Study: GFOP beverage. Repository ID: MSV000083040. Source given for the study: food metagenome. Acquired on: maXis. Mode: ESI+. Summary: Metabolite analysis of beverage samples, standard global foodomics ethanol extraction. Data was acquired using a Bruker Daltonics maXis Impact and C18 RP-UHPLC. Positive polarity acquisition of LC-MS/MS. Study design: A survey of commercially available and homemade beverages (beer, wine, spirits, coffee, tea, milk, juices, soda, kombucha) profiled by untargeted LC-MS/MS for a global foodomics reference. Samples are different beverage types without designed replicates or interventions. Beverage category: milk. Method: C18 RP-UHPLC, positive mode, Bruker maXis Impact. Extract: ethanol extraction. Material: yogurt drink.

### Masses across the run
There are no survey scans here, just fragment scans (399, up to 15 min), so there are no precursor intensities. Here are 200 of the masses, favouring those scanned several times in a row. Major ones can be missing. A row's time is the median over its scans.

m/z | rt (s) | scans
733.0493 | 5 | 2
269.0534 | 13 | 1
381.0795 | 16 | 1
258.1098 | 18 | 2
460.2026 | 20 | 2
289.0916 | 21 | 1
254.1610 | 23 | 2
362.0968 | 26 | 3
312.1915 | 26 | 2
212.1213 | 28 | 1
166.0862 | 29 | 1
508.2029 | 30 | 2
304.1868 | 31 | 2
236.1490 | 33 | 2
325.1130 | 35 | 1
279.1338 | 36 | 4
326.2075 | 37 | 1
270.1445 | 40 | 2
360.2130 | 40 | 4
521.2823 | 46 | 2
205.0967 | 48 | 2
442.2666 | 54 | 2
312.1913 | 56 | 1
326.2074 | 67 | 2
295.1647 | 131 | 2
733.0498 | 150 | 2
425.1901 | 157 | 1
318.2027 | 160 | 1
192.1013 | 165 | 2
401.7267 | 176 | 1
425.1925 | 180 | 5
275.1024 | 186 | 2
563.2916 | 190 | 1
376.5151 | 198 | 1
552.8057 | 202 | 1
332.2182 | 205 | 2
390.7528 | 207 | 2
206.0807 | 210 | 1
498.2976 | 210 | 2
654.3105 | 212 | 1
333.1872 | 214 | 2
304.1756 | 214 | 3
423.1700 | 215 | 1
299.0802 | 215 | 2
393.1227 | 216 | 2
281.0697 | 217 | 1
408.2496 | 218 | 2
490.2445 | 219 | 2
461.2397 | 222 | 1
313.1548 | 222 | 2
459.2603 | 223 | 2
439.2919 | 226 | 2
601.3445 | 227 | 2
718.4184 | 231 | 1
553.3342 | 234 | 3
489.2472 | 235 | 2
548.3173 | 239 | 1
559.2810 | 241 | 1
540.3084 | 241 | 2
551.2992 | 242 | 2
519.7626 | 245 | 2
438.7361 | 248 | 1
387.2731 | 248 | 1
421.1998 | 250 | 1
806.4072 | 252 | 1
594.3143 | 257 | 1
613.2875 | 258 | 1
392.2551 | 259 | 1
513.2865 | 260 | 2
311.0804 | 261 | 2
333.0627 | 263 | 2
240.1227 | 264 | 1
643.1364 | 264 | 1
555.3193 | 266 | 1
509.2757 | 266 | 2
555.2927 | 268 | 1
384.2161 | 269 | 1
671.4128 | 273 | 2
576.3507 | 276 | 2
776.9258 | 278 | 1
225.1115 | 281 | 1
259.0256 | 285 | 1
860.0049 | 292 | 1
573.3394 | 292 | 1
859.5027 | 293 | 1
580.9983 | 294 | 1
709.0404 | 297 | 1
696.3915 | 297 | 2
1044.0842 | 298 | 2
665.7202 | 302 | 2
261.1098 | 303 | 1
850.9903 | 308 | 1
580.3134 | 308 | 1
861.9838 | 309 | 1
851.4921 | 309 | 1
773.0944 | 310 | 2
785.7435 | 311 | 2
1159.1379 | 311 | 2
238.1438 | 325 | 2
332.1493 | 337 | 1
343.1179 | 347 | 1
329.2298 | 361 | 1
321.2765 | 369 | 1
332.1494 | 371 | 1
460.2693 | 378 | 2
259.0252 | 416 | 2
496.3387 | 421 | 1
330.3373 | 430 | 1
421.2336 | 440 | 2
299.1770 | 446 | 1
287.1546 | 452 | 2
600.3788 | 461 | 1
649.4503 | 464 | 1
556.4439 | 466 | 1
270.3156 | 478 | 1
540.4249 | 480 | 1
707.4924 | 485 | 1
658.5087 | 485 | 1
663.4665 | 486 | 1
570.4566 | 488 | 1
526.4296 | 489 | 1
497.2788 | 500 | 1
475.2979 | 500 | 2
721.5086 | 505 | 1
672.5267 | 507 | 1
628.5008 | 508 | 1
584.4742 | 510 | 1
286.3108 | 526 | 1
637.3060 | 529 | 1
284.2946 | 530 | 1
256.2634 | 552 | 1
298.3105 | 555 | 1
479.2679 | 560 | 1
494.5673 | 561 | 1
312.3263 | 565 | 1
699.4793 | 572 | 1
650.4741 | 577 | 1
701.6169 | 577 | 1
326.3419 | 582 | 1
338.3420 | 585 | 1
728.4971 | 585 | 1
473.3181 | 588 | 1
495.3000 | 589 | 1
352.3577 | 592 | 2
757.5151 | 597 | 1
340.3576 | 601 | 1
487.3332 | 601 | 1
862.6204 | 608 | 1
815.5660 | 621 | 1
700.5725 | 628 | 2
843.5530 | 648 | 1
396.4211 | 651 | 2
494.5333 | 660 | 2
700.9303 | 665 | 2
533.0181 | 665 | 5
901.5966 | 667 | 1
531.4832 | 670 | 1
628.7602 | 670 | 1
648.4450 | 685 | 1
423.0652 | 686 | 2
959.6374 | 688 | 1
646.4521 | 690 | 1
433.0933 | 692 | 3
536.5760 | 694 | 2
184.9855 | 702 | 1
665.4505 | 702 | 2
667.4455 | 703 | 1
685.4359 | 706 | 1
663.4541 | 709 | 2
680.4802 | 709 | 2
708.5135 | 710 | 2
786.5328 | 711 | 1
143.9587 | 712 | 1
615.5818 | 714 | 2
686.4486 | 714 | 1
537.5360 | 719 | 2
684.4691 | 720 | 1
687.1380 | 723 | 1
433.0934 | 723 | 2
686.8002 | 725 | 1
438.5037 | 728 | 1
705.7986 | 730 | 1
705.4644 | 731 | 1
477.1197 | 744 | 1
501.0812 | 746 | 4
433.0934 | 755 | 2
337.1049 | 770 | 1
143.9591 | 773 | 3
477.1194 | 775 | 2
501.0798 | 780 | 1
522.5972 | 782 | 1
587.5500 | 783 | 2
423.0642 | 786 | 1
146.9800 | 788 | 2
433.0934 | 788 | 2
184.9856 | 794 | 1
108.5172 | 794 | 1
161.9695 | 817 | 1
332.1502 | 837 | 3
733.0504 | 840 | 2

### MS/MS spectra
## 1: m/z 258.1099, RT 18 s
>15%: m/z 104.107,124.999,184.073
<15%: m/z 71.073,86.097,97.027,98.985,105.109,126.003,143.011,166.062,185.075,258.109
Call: Level 2: Glycero-3-phosphocholine | C8H20NO6P | [M+H]+ | C(C[N+](C)(C)C)OP(=O)([O-])OCC(O)CO. Compound class: Glycerophospholipids.
Peak assignments:
  86.097 C5H12N+ (loss of C3H9O6P)
  98.985 H4O4P+ (loss of C8H17NO2)
  104.107 C5H14NO+ choline
  124.999 C2H6O4P+ (loss of C6H15NO2)
  166.062 C5H13NO3P+ from *P(=O)([O-])OCC[N+](C)(C)C
  184.073 C5H15NO4P+ phosphocholine head group
  258.109 precursor

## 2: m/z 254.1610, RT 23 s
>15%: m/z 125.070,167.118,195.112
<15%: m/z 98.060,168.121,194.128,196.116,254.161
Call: Tentatively Verpacamide A, NC(N)=NCCCC1NC(=O)C2CCCN2C1=O or a related isomer (C11H19N5O2, [M+H]+). Confidence 0.59. Likely class: Carboxylic acids and derivatives.
Peak assignments:
  98.060 C5H8NO+ (loss of C6H12N4O)
  125.070 C6H9N2O+ (loss of C5H11N3O)
  167.118 C9H15N2O+ (loss of C2H5N3O)
  194.128 C10H16N3O+ (loss of CH4N2O)
  195.112 C10H15N2O2+ (loss of CH5N3)
  254.161 precursor

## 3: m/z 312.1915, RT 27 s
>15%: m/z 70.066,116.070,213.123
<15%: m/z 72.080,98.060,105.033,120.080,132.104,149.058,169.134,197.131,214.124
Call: Level 3: C15H25N3O4 | [M+H]+ | Val-pro-pro or isomer | CC(C)C(N)C(=O)N1CCCC1C(=O)N1CCCC1C(=O)O. Belongs to Organic Polymers / Polypeptides.
Peak assignments:
  70.066 C4H8N+
  72.080 C4H10N+
  116.070 C5H10NO2+ (loss of C10H16N2O2)
  169.134 C9H17N2O+ (loss of C6H9NO3)
  213.123 C10H17N2O3+ (loss of C5H9NO)

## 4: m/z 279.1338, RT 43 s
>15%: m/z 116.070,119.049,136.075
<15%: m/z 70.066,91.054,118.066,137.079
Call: Neutral formula C14H18N2O4 ([M+H]+); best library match tyrosyl-proline, SMILES NC(Cc1ccc(O)cc1)C(=O)N1CCCC1C(=O)O. Class: Organic acids and derivatives > Carboxylic acids and derivatives.
Peak assignments:
  91.054 C7H7+ benzyl/tropylium
  116.070 C5H10NO2+ from *N1CCCC1C(=O)O
  118.066 C8H8N+ (loss of C6H11NO4)
  119.049 C8H7O+ (loss of C6H12N2O3)
  136.075 C8H10NO+ tyrosine immonium

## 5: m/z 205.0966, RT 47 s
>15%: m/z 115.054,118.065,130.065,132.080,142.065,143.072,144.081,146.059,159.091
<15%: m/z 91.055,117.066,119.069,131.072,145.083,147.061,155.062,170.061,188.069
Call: [M+H]+ of Tryptophan (C11H12N2O2); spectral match. c1[nH]c2ccccc2c1CC(N)C(=O)O.
Peak assignments:
  91.055 C7H7+ (loss of C4H6N2O2)
  115.054 C9H7+ (loss of C2H6N2O2)
  117.066 C4H9N2O2+ (loss of C7H4)
  118.065 C8H8N+ from *c1c[nH]c2ccccc12
  130.065 C9H8N+ indolylmethyl (quinolinium)
  132.080 C9H10N+ from *Cc1c[nH]c2ccccc12
  142.065 C10H8N+ (loss of CH5NO2)
  143.072 C10H9N+•
  144.081 C10H10N+ (loss of CH3NO2)
  146.059 C9H8NO+ (loss of C2H5NO)
  159.091 C10H11N2+ tryptophan immonium
  188.069 C11H10NO2+ (loss of NH3)

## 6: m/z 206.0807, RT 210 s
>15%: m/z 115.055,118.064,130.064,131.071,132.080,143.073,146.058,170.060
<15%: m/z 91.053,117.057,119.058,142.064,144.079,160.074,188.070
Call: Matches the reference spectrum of Indolelactic acid. Formula C11H11NO3, ion [M+H]+, structure O=C(O)C(O)Cc1c[nH]c2ccccc12. Isomers are not excluded. Class: Organoheterocyclic compounds / Indoles and derivatives.
Peak assignments:
  91.053 C7H7+ (loss of C4H5NO3)
  117.057 C8H7N+•
  118.064 C8H8N+ from *c1c[nH]c2ccccc12
  132.080 C9H10N+ from *Cc1c[nH]c2ccccc12
  142.064 C10H8N+ (loss of CH2O2 + H2O)
  143.073 C10H9N+•
  170.060 C11H8NO+ (loss of 2 H2O)
  188.070 C11H10NO2+ (loss of H2O)

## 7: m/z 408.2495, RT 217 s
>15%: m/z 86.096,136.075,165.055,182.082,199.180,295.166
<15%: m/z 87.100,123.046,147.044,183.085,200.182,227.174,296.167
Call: Tentatively Ile-Ile-Tyr, CCC(C)C(N)C(=O)NC(C(=O)NC(Cc1ccc(O)cc1)C(=O)O)C(C)CC or a related isomer (C21H33N3O5, [M+H]+). Confidence 0.53. Likely class: Polypeptides.
Candidates for C21H33N3O5 [M+H]+, with the chance of each:
  14% Ile-Ile-Tyr, CCC(C)C(N)C(=O)NC(C(=O)NC(Cc1ccc(O)cc1)C(=O)O)C(C)CC
  8% Ile-Leu-Tyr, CCC(C)C(N)C(=O)NC(CC(C)C)C(=O)NC(Cc1ccc(O)cc1)C(=O)O
  6% Leu-Leu-Tyr, CC(C)CC(N)C(=O)NC(CC(C)C)C(=O)NC(Cc1ccc(O)cc1)C(=O)O
  6% Leu-Ile-Tyr, CCC(C)C(NC(=O)C(N)CC(C)C)C(=O)NC(Cc1ccc(O)cc1)C(=O)O
  66% not listed
Peak assignments:
  86.096 C5H12N+
  136.075 C8H10NO+
  165.055 C9H9O3+
  199.180 C11H23N2O+
  227.174 C12H23N2O2+ (loss of C9H11NO3)
  295.166 C15H23N2O4+ (loss of C6H11NO)

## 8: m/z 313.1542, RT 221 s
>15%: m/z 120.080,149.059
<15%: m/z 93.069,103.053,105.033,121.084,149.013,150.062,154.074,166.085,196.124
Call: Tentatively Phe-Phe, NC(Cc1ccccc1)C(=O)NC(Cc1ccccc1)C(=O)O or a related isomer (C18H20N2O3, [M+H]+). Confidence 0.64. Likely class: Carboxylic acids and derivatives.
Peak assignments:
  103.053 C8H7+
  105.033 C7H5O+
  120.080 C8H10N+ (loss of C10H11NO3)
  149.059 C9H9O2+ (loss of C9H12N2O)

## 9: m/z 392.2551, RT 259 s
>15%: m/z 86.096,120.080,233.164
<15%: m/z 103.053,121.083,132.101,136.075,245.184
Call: Tentatively Phe-Leu-Ile, CCC(C)C(NC(=O)C(CC(C)C)NC(=O)C(N)Cc1ccccc1)C(=O)O or a related isomer (C21H33N3O4, [M+H]+). Confidence 0.53. Likely class: Polypeptides.
Peak assignments:
  86.096 C5H12N+
  120.080 C8H10N+
  136.075 C8H10NO+
  233.164 C14H21N2O+ (loss of C7H13NO3)
  245.184 C12H25N2O3+ (loss of C9H9NO)

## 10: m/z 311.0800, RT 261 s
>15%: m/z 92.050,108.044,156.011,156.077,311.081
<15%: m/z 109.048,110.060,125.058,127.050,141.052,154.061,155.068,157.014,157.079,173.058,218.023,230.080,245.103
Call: [M+H]+ of C12H14N4O4S, probably Sulfadimethoxine, COc1cc(NS(=O)(=O)c2ccc(N)cc2)nc(OC)n1. Confidence 0.79. Likely class: Benzene and substituted derivatives.
Candidates for C12H14N4O4S [M+H]+, with the chance of each:
  79% Sulfadimethoxine, COc1cc(NS(=O)(=O)c2ccc(N)cc2)nc(OC)n1
  9% sulphamoprine, COc1cc(OC)nc(NS(=O)(=O)c2ccc(N)cc2)n1
  5% Sulfadoxine, COc1ncnc(NS(=O)(=O)c2ccc(N)cc2)c1OC
  7% not listed
Peak assignments:
  92.050 C6H6N+ from *c1ccc(N)cc1
  108.044 C6H6NO+
  154.061 C6H8N3O2+ from *Nc1cc(OC)nc(OC)n1
  156.011 C6H6NO2S+ from *S(=O)(=O)c1ccc(N)cc1
  156.077 C6H10N3O2+ from *Nc1cc(OC)nc(OC)n1
  218.023 C6H8N3O4S+ from *S(=O)(=O)Nc1cc(OC)nc(OC)n1
  245.103 C12H13N4O2+ (loss of H2O2S)
  311.081 precursor

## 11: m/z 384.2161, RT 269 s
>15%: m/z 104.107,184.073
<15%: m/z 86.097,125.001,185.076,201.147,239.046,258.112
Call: Tentatively the lipid LPC 8:0 (C16H34NO7P, [M+H]+). Confidence 0.61.
Peak assignments:
  86.097 C5H12N+
  104.107 C5H14NO+
  184.073 C5H15NO4P+
  201.147 C11H21O3+ (loss of C5H14NO4P)

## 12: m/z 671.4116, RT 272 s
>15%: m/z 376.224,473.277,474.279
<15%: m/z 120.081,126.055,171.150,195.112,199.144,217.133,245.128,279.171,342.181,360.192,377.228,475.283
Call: Tentatively CC(C)CC(NC(=O)C(Cc1ccccc1)NC(=O)C1CCCN1C(=O)C1CCCN1C(=O)C(NC(=O)C(N)C(C)C)C(C)C)C(=O)O or a related isomer (C35H54N6O7, [M+H]+). Confidence 0.58. Likely class: Polypeptides.
Peak assignments:
  217.133 C13H17N2O+
  245.128 C14H17N2O2+
  279.171 C15H23N2O3+
  360.192 C19H26N3O4+
  473.277 C25H37N4O5+ (loss of C10H18N2O2)

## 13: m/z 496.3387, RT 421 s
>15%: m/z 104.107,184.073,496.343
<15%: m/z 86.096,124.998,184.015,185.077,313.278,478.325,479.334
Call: Fragments are those of a lysophosphatidylcholine. Mass fits LPC 16:0, C24H50NO7P, as [M+H]+. Branching and the place of the chain on the backbone are not determined.
Peak assignments:
  86.096 C5H12N+
  104.107 C5H14NO+
  184.073 C5H15NO4P+
  478.325 C24H49NO6P+ (loss of H2O)
  496.343 precursor

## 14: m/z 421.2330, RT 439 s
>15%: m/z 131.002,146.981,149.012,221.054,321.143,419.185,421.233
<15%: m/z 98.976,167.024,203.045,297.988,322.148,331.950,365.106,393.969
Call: C18H39O7P, seen as [M+Na]+; assigned to Tri(butoxyethyl)phosphate, CCCCOCCOP(=O)(OCCOCCCC)OCCOCCCC. Confidence 0.91. Likely class: Organic phosphoric acids and derivatives.
Candidates for C18H39O7P [M+Na]+, with the chance of each:
  91% Tri(butoxyethyl)phosphate, CCCCOCCOP(=O)(OCCOCCCC)OCCOCCCC
  9% not listed
Peak assignments:
  146.981 C2H5NaO4P+
  221.054 C6H15NaO5P+
  321.143 C12H27NaO6P+ (loss of C6H12O)
  421.233 precursor

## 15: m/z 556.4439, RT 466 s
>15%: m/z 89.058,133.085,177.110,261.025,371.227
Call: Likely Octaethylene glycol monododecyl ether, CCCCCCCCCCCCOCCOCCOCCOCCOCCOCCOCCOCCO or a close isomer (C28H58O9, [M+NH4]+). Confidence 0.75. Likely class: Organooxygen compounds.
Peak assignments:
  133.085 C6H13O3+
  371.227 C16H35O9+ (loss of C12H27N)

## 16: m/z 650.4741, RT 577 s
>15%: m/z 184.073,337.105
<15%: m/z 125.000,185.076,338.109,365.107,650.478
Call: Lipid: PC 26:0 (C34H68NO8P, [M+H]+).
Peak assignments:
  184.073 C5H15NO4P+
  650.478 precursor

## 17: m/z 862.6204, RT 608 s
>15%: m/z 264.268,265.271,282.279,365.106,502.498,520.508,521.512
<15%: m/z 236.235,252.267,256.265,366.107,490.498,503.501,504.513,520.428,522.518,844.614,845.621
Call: [M+H]+ of Hex2Cer 18:1;O2/16:0, C46H87NO13; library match, given at the level the spectrum supports. Double-bond positions are not determined.
Peak assignments:
  252.267 C17H34N+
  264.268 C18H34N+
  282.279 C18H36NO+
  490.498 C33H64NO+
  502.498 C34H64NO+
  504.513 C34H66NO+
  520.508 C34H66NO2+
  844.614 C46H86NO12+ (loss of H2O)

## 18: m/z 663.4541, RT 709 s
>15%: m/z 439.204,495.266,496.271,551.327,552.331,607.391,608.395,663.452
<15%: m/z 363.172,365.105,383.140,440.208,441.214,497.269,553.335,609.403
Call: [M+H]+ of Tris(2,4-di-tert-butylphenyl)phosphate (C42H63O4P); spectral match. CC(C)(C)c1ccc(OP(=O)(Oc2ccc(C(C)(C)C)cc2C(C)(C)C)Oc2ccc(C(C)(C)C)cc2C(C)(C)C)c(C(C)(C)C)c1 No standard was run, so an isomer is possible.
Peak assignments:
  383.140 C22H24O4P+
  439.204 C26H32O4P+
  495.266 C30H40O4P+ (loss of C12H24)
  551.327 C34H48O4P+ (loss of C8H16)
  607.391 C38H56O4P+ (loss of C4H8)
  609.403 C38H58O4P+ (loss of C4H6)
  663.452 precursor

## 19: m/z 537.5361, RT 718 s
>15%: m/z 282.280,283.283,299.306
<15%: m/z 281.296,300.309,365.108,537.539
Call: Tentatively N-[2-(hexadecanoylamino)ethyl]hexadecanamide, CCCCCCCCCCCCCCCC(=O)NCCNC(=O)CCCCCCCCCCCCCCC or a related isomer (C34H68N2O2, [M+H]+). Confidence 0.68. Likely class: Fatty Acyls.
Peak assignments:
  281.296 C18H37N2+
  282.280 C18H36NO+
  299.306 C18H39N2O+
  537.539 precursor

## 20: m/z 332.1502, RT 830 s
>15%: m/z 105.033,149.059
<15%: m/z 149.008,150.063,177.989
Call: Likely Diethylene glycol dibenzoate, O=C(OCCOCCOC(=O)c1ccccc1)c1ccccc1 or a close isomer (C18H18O5, [M+NH4]+). Confidence 0.89. Likely class: Benzene and substituted derivatives.
Candidates for C18H18O5 [M+NH4]+, with the chance of each:
  49% Diethylene glycol dibenzoate, O=C(OCCOCCOC(=O)c1ccccc1)c1ccccc1
  51% not listed
Peak assignments:
  105.033 C7H5O+
  149.059 C9H9O2+ (loss of C9H13NO3)

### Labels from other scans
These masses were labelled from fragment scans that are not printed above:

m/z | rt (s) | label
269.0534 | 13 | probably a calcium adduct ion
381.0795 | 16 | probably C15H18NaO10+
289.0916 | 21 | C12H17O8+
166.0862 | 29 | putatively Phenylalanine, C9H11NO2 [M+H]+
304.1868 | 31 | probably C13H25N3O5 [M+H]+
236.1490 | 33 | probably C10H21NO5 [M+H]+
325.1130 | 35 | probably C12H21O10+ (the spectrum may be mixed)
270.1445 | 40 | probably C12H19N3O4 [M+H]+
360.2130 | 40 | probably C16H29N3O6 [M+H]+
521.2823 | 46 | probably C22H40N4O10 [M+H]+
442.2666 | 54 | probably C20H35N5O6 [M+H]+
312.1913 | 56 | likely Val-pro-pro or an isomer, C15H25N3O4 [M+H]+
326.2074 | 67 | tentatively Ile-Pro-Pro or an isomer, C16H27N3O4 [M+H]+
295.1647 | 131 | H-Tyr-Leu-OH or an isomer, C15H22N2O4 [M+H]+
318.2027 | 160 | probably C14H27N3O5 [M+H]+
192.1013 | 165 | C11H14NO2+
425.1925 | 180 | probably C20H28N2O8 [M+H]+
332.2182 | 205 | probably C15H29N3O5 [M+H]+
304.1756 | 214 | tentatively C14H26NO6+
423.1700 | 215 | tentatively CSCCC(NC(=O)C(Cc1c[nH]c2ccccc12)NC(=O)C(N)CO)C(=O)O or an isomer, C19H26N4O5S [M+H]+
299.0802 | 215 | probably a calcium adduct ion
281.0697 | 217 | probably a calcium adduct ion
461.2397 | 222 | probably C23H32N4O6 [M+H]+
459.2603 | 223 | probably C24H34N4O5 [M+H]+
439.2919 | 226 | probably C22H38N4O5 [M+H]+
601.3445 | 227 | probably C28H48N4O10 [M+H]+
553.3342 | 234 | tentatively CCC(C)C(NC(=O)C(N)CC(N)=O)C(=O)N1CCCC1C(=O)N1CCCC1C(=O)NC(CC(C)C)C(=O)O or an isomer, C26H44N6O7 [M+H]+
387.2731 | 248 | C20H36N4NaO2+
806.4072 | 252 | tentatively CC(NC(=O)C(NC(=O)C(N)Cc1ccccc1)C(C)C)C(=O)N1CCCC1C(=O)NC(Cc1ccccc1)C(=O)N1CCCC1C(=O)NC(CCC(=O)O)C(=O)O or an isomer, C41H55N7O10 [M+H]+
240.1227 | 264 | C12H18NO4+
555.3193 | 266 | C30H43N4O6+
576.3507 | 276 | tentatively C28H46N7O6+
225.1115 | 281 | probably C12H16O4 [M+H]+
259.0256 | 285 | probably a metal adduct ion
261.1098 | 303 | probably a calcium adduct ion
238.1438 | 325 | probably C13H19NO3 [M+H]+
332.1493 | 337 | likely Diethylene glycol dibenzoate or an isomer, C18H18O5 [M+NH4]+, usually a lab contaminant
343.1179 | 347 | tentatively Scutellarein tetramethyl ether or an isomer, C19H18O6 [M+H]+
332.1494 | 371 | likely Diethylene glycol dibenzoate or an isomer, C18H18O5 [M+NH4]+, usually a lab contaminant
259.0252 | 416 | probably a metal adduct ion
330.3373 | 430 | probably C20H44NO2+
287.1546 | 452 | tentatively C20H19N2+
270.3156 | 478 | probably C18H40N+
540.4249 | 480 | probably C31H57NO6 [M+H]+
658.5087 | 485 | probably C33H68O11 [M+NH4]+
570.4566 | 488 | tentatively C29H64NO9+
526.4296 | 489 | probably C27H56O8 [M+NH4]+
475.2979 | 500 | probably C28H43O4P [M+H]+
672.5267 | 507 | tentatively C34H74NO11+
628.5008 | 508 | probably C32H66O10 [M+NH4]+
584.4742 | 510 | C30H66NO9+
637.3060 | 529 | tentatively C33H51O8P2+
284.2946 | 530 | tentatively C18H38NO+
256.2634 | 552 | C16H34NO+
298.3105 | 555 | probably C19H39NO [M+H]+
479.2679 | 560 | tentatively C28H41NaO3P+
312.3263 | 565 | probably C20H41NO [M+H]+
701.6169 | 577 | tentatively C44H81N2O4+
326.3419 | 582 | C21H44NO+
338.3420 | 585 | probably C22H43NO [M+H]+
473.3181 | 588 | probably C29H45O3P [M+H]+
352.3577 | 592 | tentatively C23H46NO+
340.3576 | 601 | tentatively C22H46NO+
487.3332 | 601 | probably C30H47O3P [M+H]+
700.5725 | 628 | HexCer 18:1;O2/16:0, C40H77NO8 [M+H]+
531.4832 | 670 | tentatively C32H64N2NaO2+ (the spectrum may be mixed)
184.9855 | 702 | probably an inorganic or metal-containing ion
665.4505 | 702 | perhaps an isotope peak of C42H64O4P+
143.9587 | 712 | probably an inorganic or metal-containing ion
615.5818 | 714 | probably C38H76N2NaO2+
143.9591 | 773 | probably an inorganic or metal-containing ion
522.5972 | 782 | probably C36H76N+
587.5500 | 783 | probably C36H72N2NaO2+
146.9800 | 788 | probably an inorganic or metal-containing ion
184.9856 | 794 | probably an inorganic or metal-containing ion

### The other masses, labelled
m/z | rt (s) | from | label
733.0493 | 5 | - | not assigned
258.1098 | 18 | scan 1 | putatively Glycero-3-phosphocholine, C8H20NO6P [M+H]+
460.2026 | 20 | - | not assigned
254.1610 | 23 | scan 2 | tentatively Verpacamide A or an isomer, C11H19N5O2 [M+H]+
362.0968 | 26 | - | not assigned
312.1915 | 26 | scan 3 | tentatively Val-pro-pro or an isomer, C15H25N3O4 [M+H]+
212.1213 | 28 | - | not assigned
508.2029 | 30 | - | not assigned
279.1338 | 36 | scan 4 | putatively tyrosyl-proline, C14H18N2O4 [M+H]+
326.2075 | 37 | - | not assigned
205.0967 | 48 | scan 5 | putatively Tryptophan, C11H12N2O2 [M+H]+
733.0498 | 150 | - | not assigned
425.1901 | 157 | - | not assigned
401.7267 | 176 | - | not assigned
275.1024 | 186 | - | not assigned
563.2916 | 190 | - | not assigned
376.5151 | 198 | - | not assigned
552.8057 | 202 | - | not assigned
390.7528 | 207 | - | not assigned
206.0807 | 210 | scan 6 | putatively Indolelactic acid, C11H11NO3 [M+H]+
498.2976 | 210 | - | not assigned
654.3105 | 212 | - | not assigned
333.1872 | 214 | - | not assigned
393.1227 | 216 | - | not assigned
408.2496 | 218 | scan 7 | tentatively Ile-Ile-Tyr or an isomer, C21H33N3O5 [M+H]+
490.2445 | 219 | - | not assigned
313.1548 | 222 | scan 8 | tentatively Phe-Phe or an isomer, C18H20N2O3 [M+H]+
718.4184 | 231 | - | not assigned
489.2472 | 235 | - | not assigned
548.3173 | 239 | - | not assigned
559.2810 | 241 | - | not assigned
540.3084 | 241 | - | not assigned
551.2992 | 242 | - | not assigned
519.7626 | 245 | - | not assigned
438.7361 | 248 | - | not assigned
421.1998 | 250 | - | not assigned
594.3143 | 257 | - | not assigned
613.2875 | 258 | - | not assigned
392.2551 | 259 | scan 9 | tentatively Phe-Leu-Ile or an isomer, C21H33N3O4 [M+H]+
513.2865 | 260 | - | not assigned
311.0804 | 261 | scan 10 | likely Sulfadimethoxine, C12H14N4O4S [M+H]+, often an added standard
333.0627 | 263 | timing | probably [M+Na]+ of the molecule that gives 311.0804 (likely Sulfadimethoxine), often an added standard
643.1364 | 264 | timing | probably [2M+Na]+ of the molecule that gives 311.0804 (likely Sulfadimethoxine), often an added standard
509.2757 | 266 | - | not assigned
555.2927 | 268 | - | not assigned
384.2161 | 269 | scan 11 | tentatively LPC 8:0, C16H34NO7P [M+H]+
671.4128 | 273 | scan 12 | tentatively CC(C)CC(NC(=O)C(Cc1ccccc1)NC(=O)C1CCCN1C(=O)C1CCCN1C(=O)C(NC(=O)C(N)C(C)C)C(C)C)C(=O)O or an isomer, C35H54N6O7 [M+H]+
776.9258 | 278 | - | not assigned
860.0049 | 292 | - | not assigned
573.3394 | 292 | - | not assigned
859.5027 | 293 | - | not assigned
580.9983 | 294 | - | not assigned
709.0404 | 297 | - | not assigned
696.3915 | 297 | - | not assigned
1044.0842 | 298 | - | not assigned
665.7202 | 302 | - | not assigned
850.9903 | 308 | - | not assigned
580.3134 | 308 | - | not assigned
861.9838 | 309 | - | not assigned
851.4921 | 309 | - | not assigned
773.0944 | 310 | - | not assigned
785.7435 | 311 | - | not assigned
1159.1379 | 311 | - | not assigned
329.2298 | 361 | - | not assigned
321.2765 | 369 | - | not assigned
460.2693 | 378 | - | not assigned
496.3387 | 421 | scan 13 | LPC 16:0, C24H50NO7P [M+H]+
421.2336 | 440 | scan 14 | Tri(butoxyethyl)phosphate, C18H39O7P [M+Na]+, usually a lab contaminant
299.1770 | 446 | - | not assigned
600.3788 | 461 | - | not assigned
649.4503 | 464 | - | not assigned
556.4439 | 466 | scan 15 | likely Octaethylene glycol monododecyl ether or an isomer, C28H58O9 [M+NH4]+, usually a lab contaminant
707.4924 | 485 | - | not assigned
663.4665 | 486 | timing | probably [M+Na]+ of the molecule that gives 658.5087 (C33H68O11)
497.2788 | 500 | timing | probably [M+Na]+ of the molecule that gives 475.2979 (C28H43O4P)
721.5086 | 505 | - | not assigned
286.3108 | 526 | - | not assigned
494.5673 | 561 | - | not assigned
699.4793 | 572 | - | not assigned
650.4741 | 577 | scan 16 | PC 26:0, C34H68NO8P [M+H]+
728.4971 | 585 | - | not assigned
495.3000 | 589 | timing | probably [M+Na]+ of the molecule that gives 473.3181 (C29H45O3P)
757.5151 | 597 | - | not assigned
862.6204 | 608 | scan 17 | putatively Hex2Cer 18:1;O2/16:0, C46H87NO13 [M+H]+
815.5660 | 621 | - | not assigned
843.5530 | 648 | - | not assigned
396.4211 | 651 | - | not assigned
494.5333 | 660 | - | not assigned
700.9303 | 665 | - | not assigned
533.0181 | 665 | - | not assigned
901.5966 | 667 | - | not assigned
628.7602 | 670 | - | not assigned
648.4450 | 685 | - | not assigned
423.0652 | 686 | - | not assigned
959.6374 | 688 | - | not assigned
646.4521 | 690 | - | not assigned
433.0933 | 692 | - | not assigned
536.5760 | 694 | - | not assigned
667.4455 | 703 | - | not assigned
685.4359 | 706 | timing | probably [M+Na]+ of the molecule that gives 663.4541 (putatively Tris(2,4-di-tert-butylphenyl)phosphate), usually a lab contaminant
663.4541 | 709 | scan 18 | putatively Tris(2,4-di-tert-butylphenyl)phosphate, C42H63O4P [M+H]+, usually a lab contaminant
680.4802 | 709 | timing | probably [M+NH4]+ of the molecule that gives 663.4541 (putatively Tris(2,4-di-tert-butylphenyl)phosphate), usually a lab contaminant
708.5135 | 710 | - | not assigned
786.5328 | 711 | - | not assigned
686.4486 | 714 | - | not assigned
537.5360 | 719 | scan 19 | tentatively N-[2-(hexadecanoylamino)ethyl]hexadecanamide or an isomer, C34H68N2O2 [M+H]+, usually a lab contaminant
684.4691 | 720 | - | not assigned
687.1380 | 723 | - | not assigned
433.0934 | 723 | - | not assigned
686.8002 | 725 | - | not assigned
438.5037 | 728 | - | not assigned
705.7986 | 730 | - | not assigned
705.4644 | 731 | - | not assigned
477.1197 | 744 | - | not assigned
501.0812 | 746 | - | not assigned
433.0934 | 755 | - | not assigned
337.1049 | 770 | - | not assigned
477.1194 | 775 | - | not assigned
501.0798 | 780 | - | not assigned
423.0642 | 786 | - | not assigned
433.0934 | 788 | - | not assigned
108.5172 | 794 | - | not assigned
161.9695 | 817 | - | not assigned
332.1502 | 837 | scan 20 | likely Diethylene glycol dibenzoate or an isomer, C18H18O5 [M+NH4]+, usually a lab contaminant
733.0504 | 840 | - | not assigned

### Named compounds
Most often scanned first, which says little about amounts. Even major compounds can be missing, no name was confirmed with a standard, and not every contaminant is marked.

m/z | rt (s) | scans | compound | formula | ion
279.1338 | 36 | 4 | putatively tyrosyl-proline | C14H18N2O4 | [M+H]+
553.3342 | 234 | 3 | tentatively CCC(C)C(NC(=O)C(N)CC(N)=O)C(=O)N1CCCC1C(=O)N1CCCC1C(=O)NC(CC(C)C)C(=O)O or an isomer | C26H44N6O7 | [M+H]+
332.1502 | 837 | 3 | likely Diethylene glycol dibenzoate or an isomer, usually a lab contaminant | C18H18O5 | [M+NH4]+
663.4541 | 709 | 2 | putatively Tris(2,4-di-tert-butylphenyl)phosphate, usually a lab contaminant | C42H63O4P | [M+H]+
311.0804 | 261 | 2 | likely Sulfadimethoxine, often an added standard | C12H14N4O4S | [M+H]+
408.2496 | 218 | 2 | tentatively Ile-Ile-Tyr or an isomer | C21H33N3O5 | [M+H]+
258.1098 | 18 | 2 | putatively Glycero-3-phosphocholine | C8H20NO6P | [M+H]+
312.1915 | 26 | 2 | tentatively Val-pro-pro or an isomer | C15H25N3O4 | [M+H]+
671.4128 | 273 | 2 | tentatively CC(C)CC(NC(=O)C(Cc1ccccc1)NC(=O)C1CCCN1C(=O)C1CCCN1C(=O)C(NC(=O)C(N)C(C)C)C(C)C)C(=O)O or an isomer | C35H54N6O7 | [M+H]+
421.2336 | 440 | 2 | Tri(butoxyethyl)phosphate, usually a lab contaminant | C18H39O7P | [M+Na]+
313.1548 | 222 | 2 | tentatively Phe-Phe or an isomer | C18H20N2O3 | [M+H]+
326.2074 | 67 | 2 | tentatively Ile-Pro-Pro or an isomer | C16H27N3O4 | [M+H]+
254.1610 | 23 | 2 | tentatively Verpacamide A or an isomer | C11H19N5O2 | [M+H]+
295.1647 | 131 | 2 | H-Tyr-Leu-OH or an isomer | C15H22N2O4 | [M+H]+
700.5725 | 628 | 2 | HexCer 18:1;O2/16:0 | C40H77NO8 | [M+H]+
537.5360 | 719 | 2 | tentatively N-[2-(hexadecanoylamino)ethyl]hexadecanamide or an isomer, usually a lab contaminant | C34H68N2O2 | [M+H]+
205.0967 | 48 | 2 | putatively Tryptophan | C11H12N2O2 | [M+H]+
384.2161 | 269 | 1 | tentatively LPC 8:0 | C16H34NO7P | [M+H]+
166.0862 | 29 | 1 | putatively Phenylalanine | C9H11NO2 | [M+H]+
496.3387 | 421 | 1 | LPC 16:0 | C24H50NO7P | [M+H]+
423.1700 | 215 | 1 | tentatively CSCCC(NC(=O)C(Cc1c[nH]c2ccccc12)NC(=O)C(N)CO)C(=O)O or an isomer | C19H26N4O5S | [M+H]+
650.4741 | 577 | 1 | PC 26:0 | C34H68NO8P | [M+H]+
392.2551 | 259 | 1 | tentatively Phe-Leu-Ile or an isomer | C21H33N3O4 | [M+H]+
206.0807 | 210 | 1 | putatively Indolelactic acid | C11H11NO3 | [M+H]+
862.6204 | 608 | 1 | putatively Hex2Cer 18:1;O2/16:0 | C46H87NO13 | [M+H]+
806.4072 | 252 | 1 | tentatively CC(NC(=O)C(NC(=O)C(N)Cc1ccccc1)C(C)C)C(=O)N1CCCC1C(=O)NC(Cc1ccccc1)C(=O)N1CCCC1C(=O)NC(CCC(=O)O)C(=O)O or an isomer | C41H55N7O10 | [M+H]+
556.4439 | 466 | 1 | likely Octaethylene glycol monododecyl ether or an isomer, usually a lab contaminant | C28H58O9 | [M+NH4]+
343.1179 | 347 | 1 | tentatively Scutellarein tetramethyl ether or an isomer | C19H18O6 | [M+H]+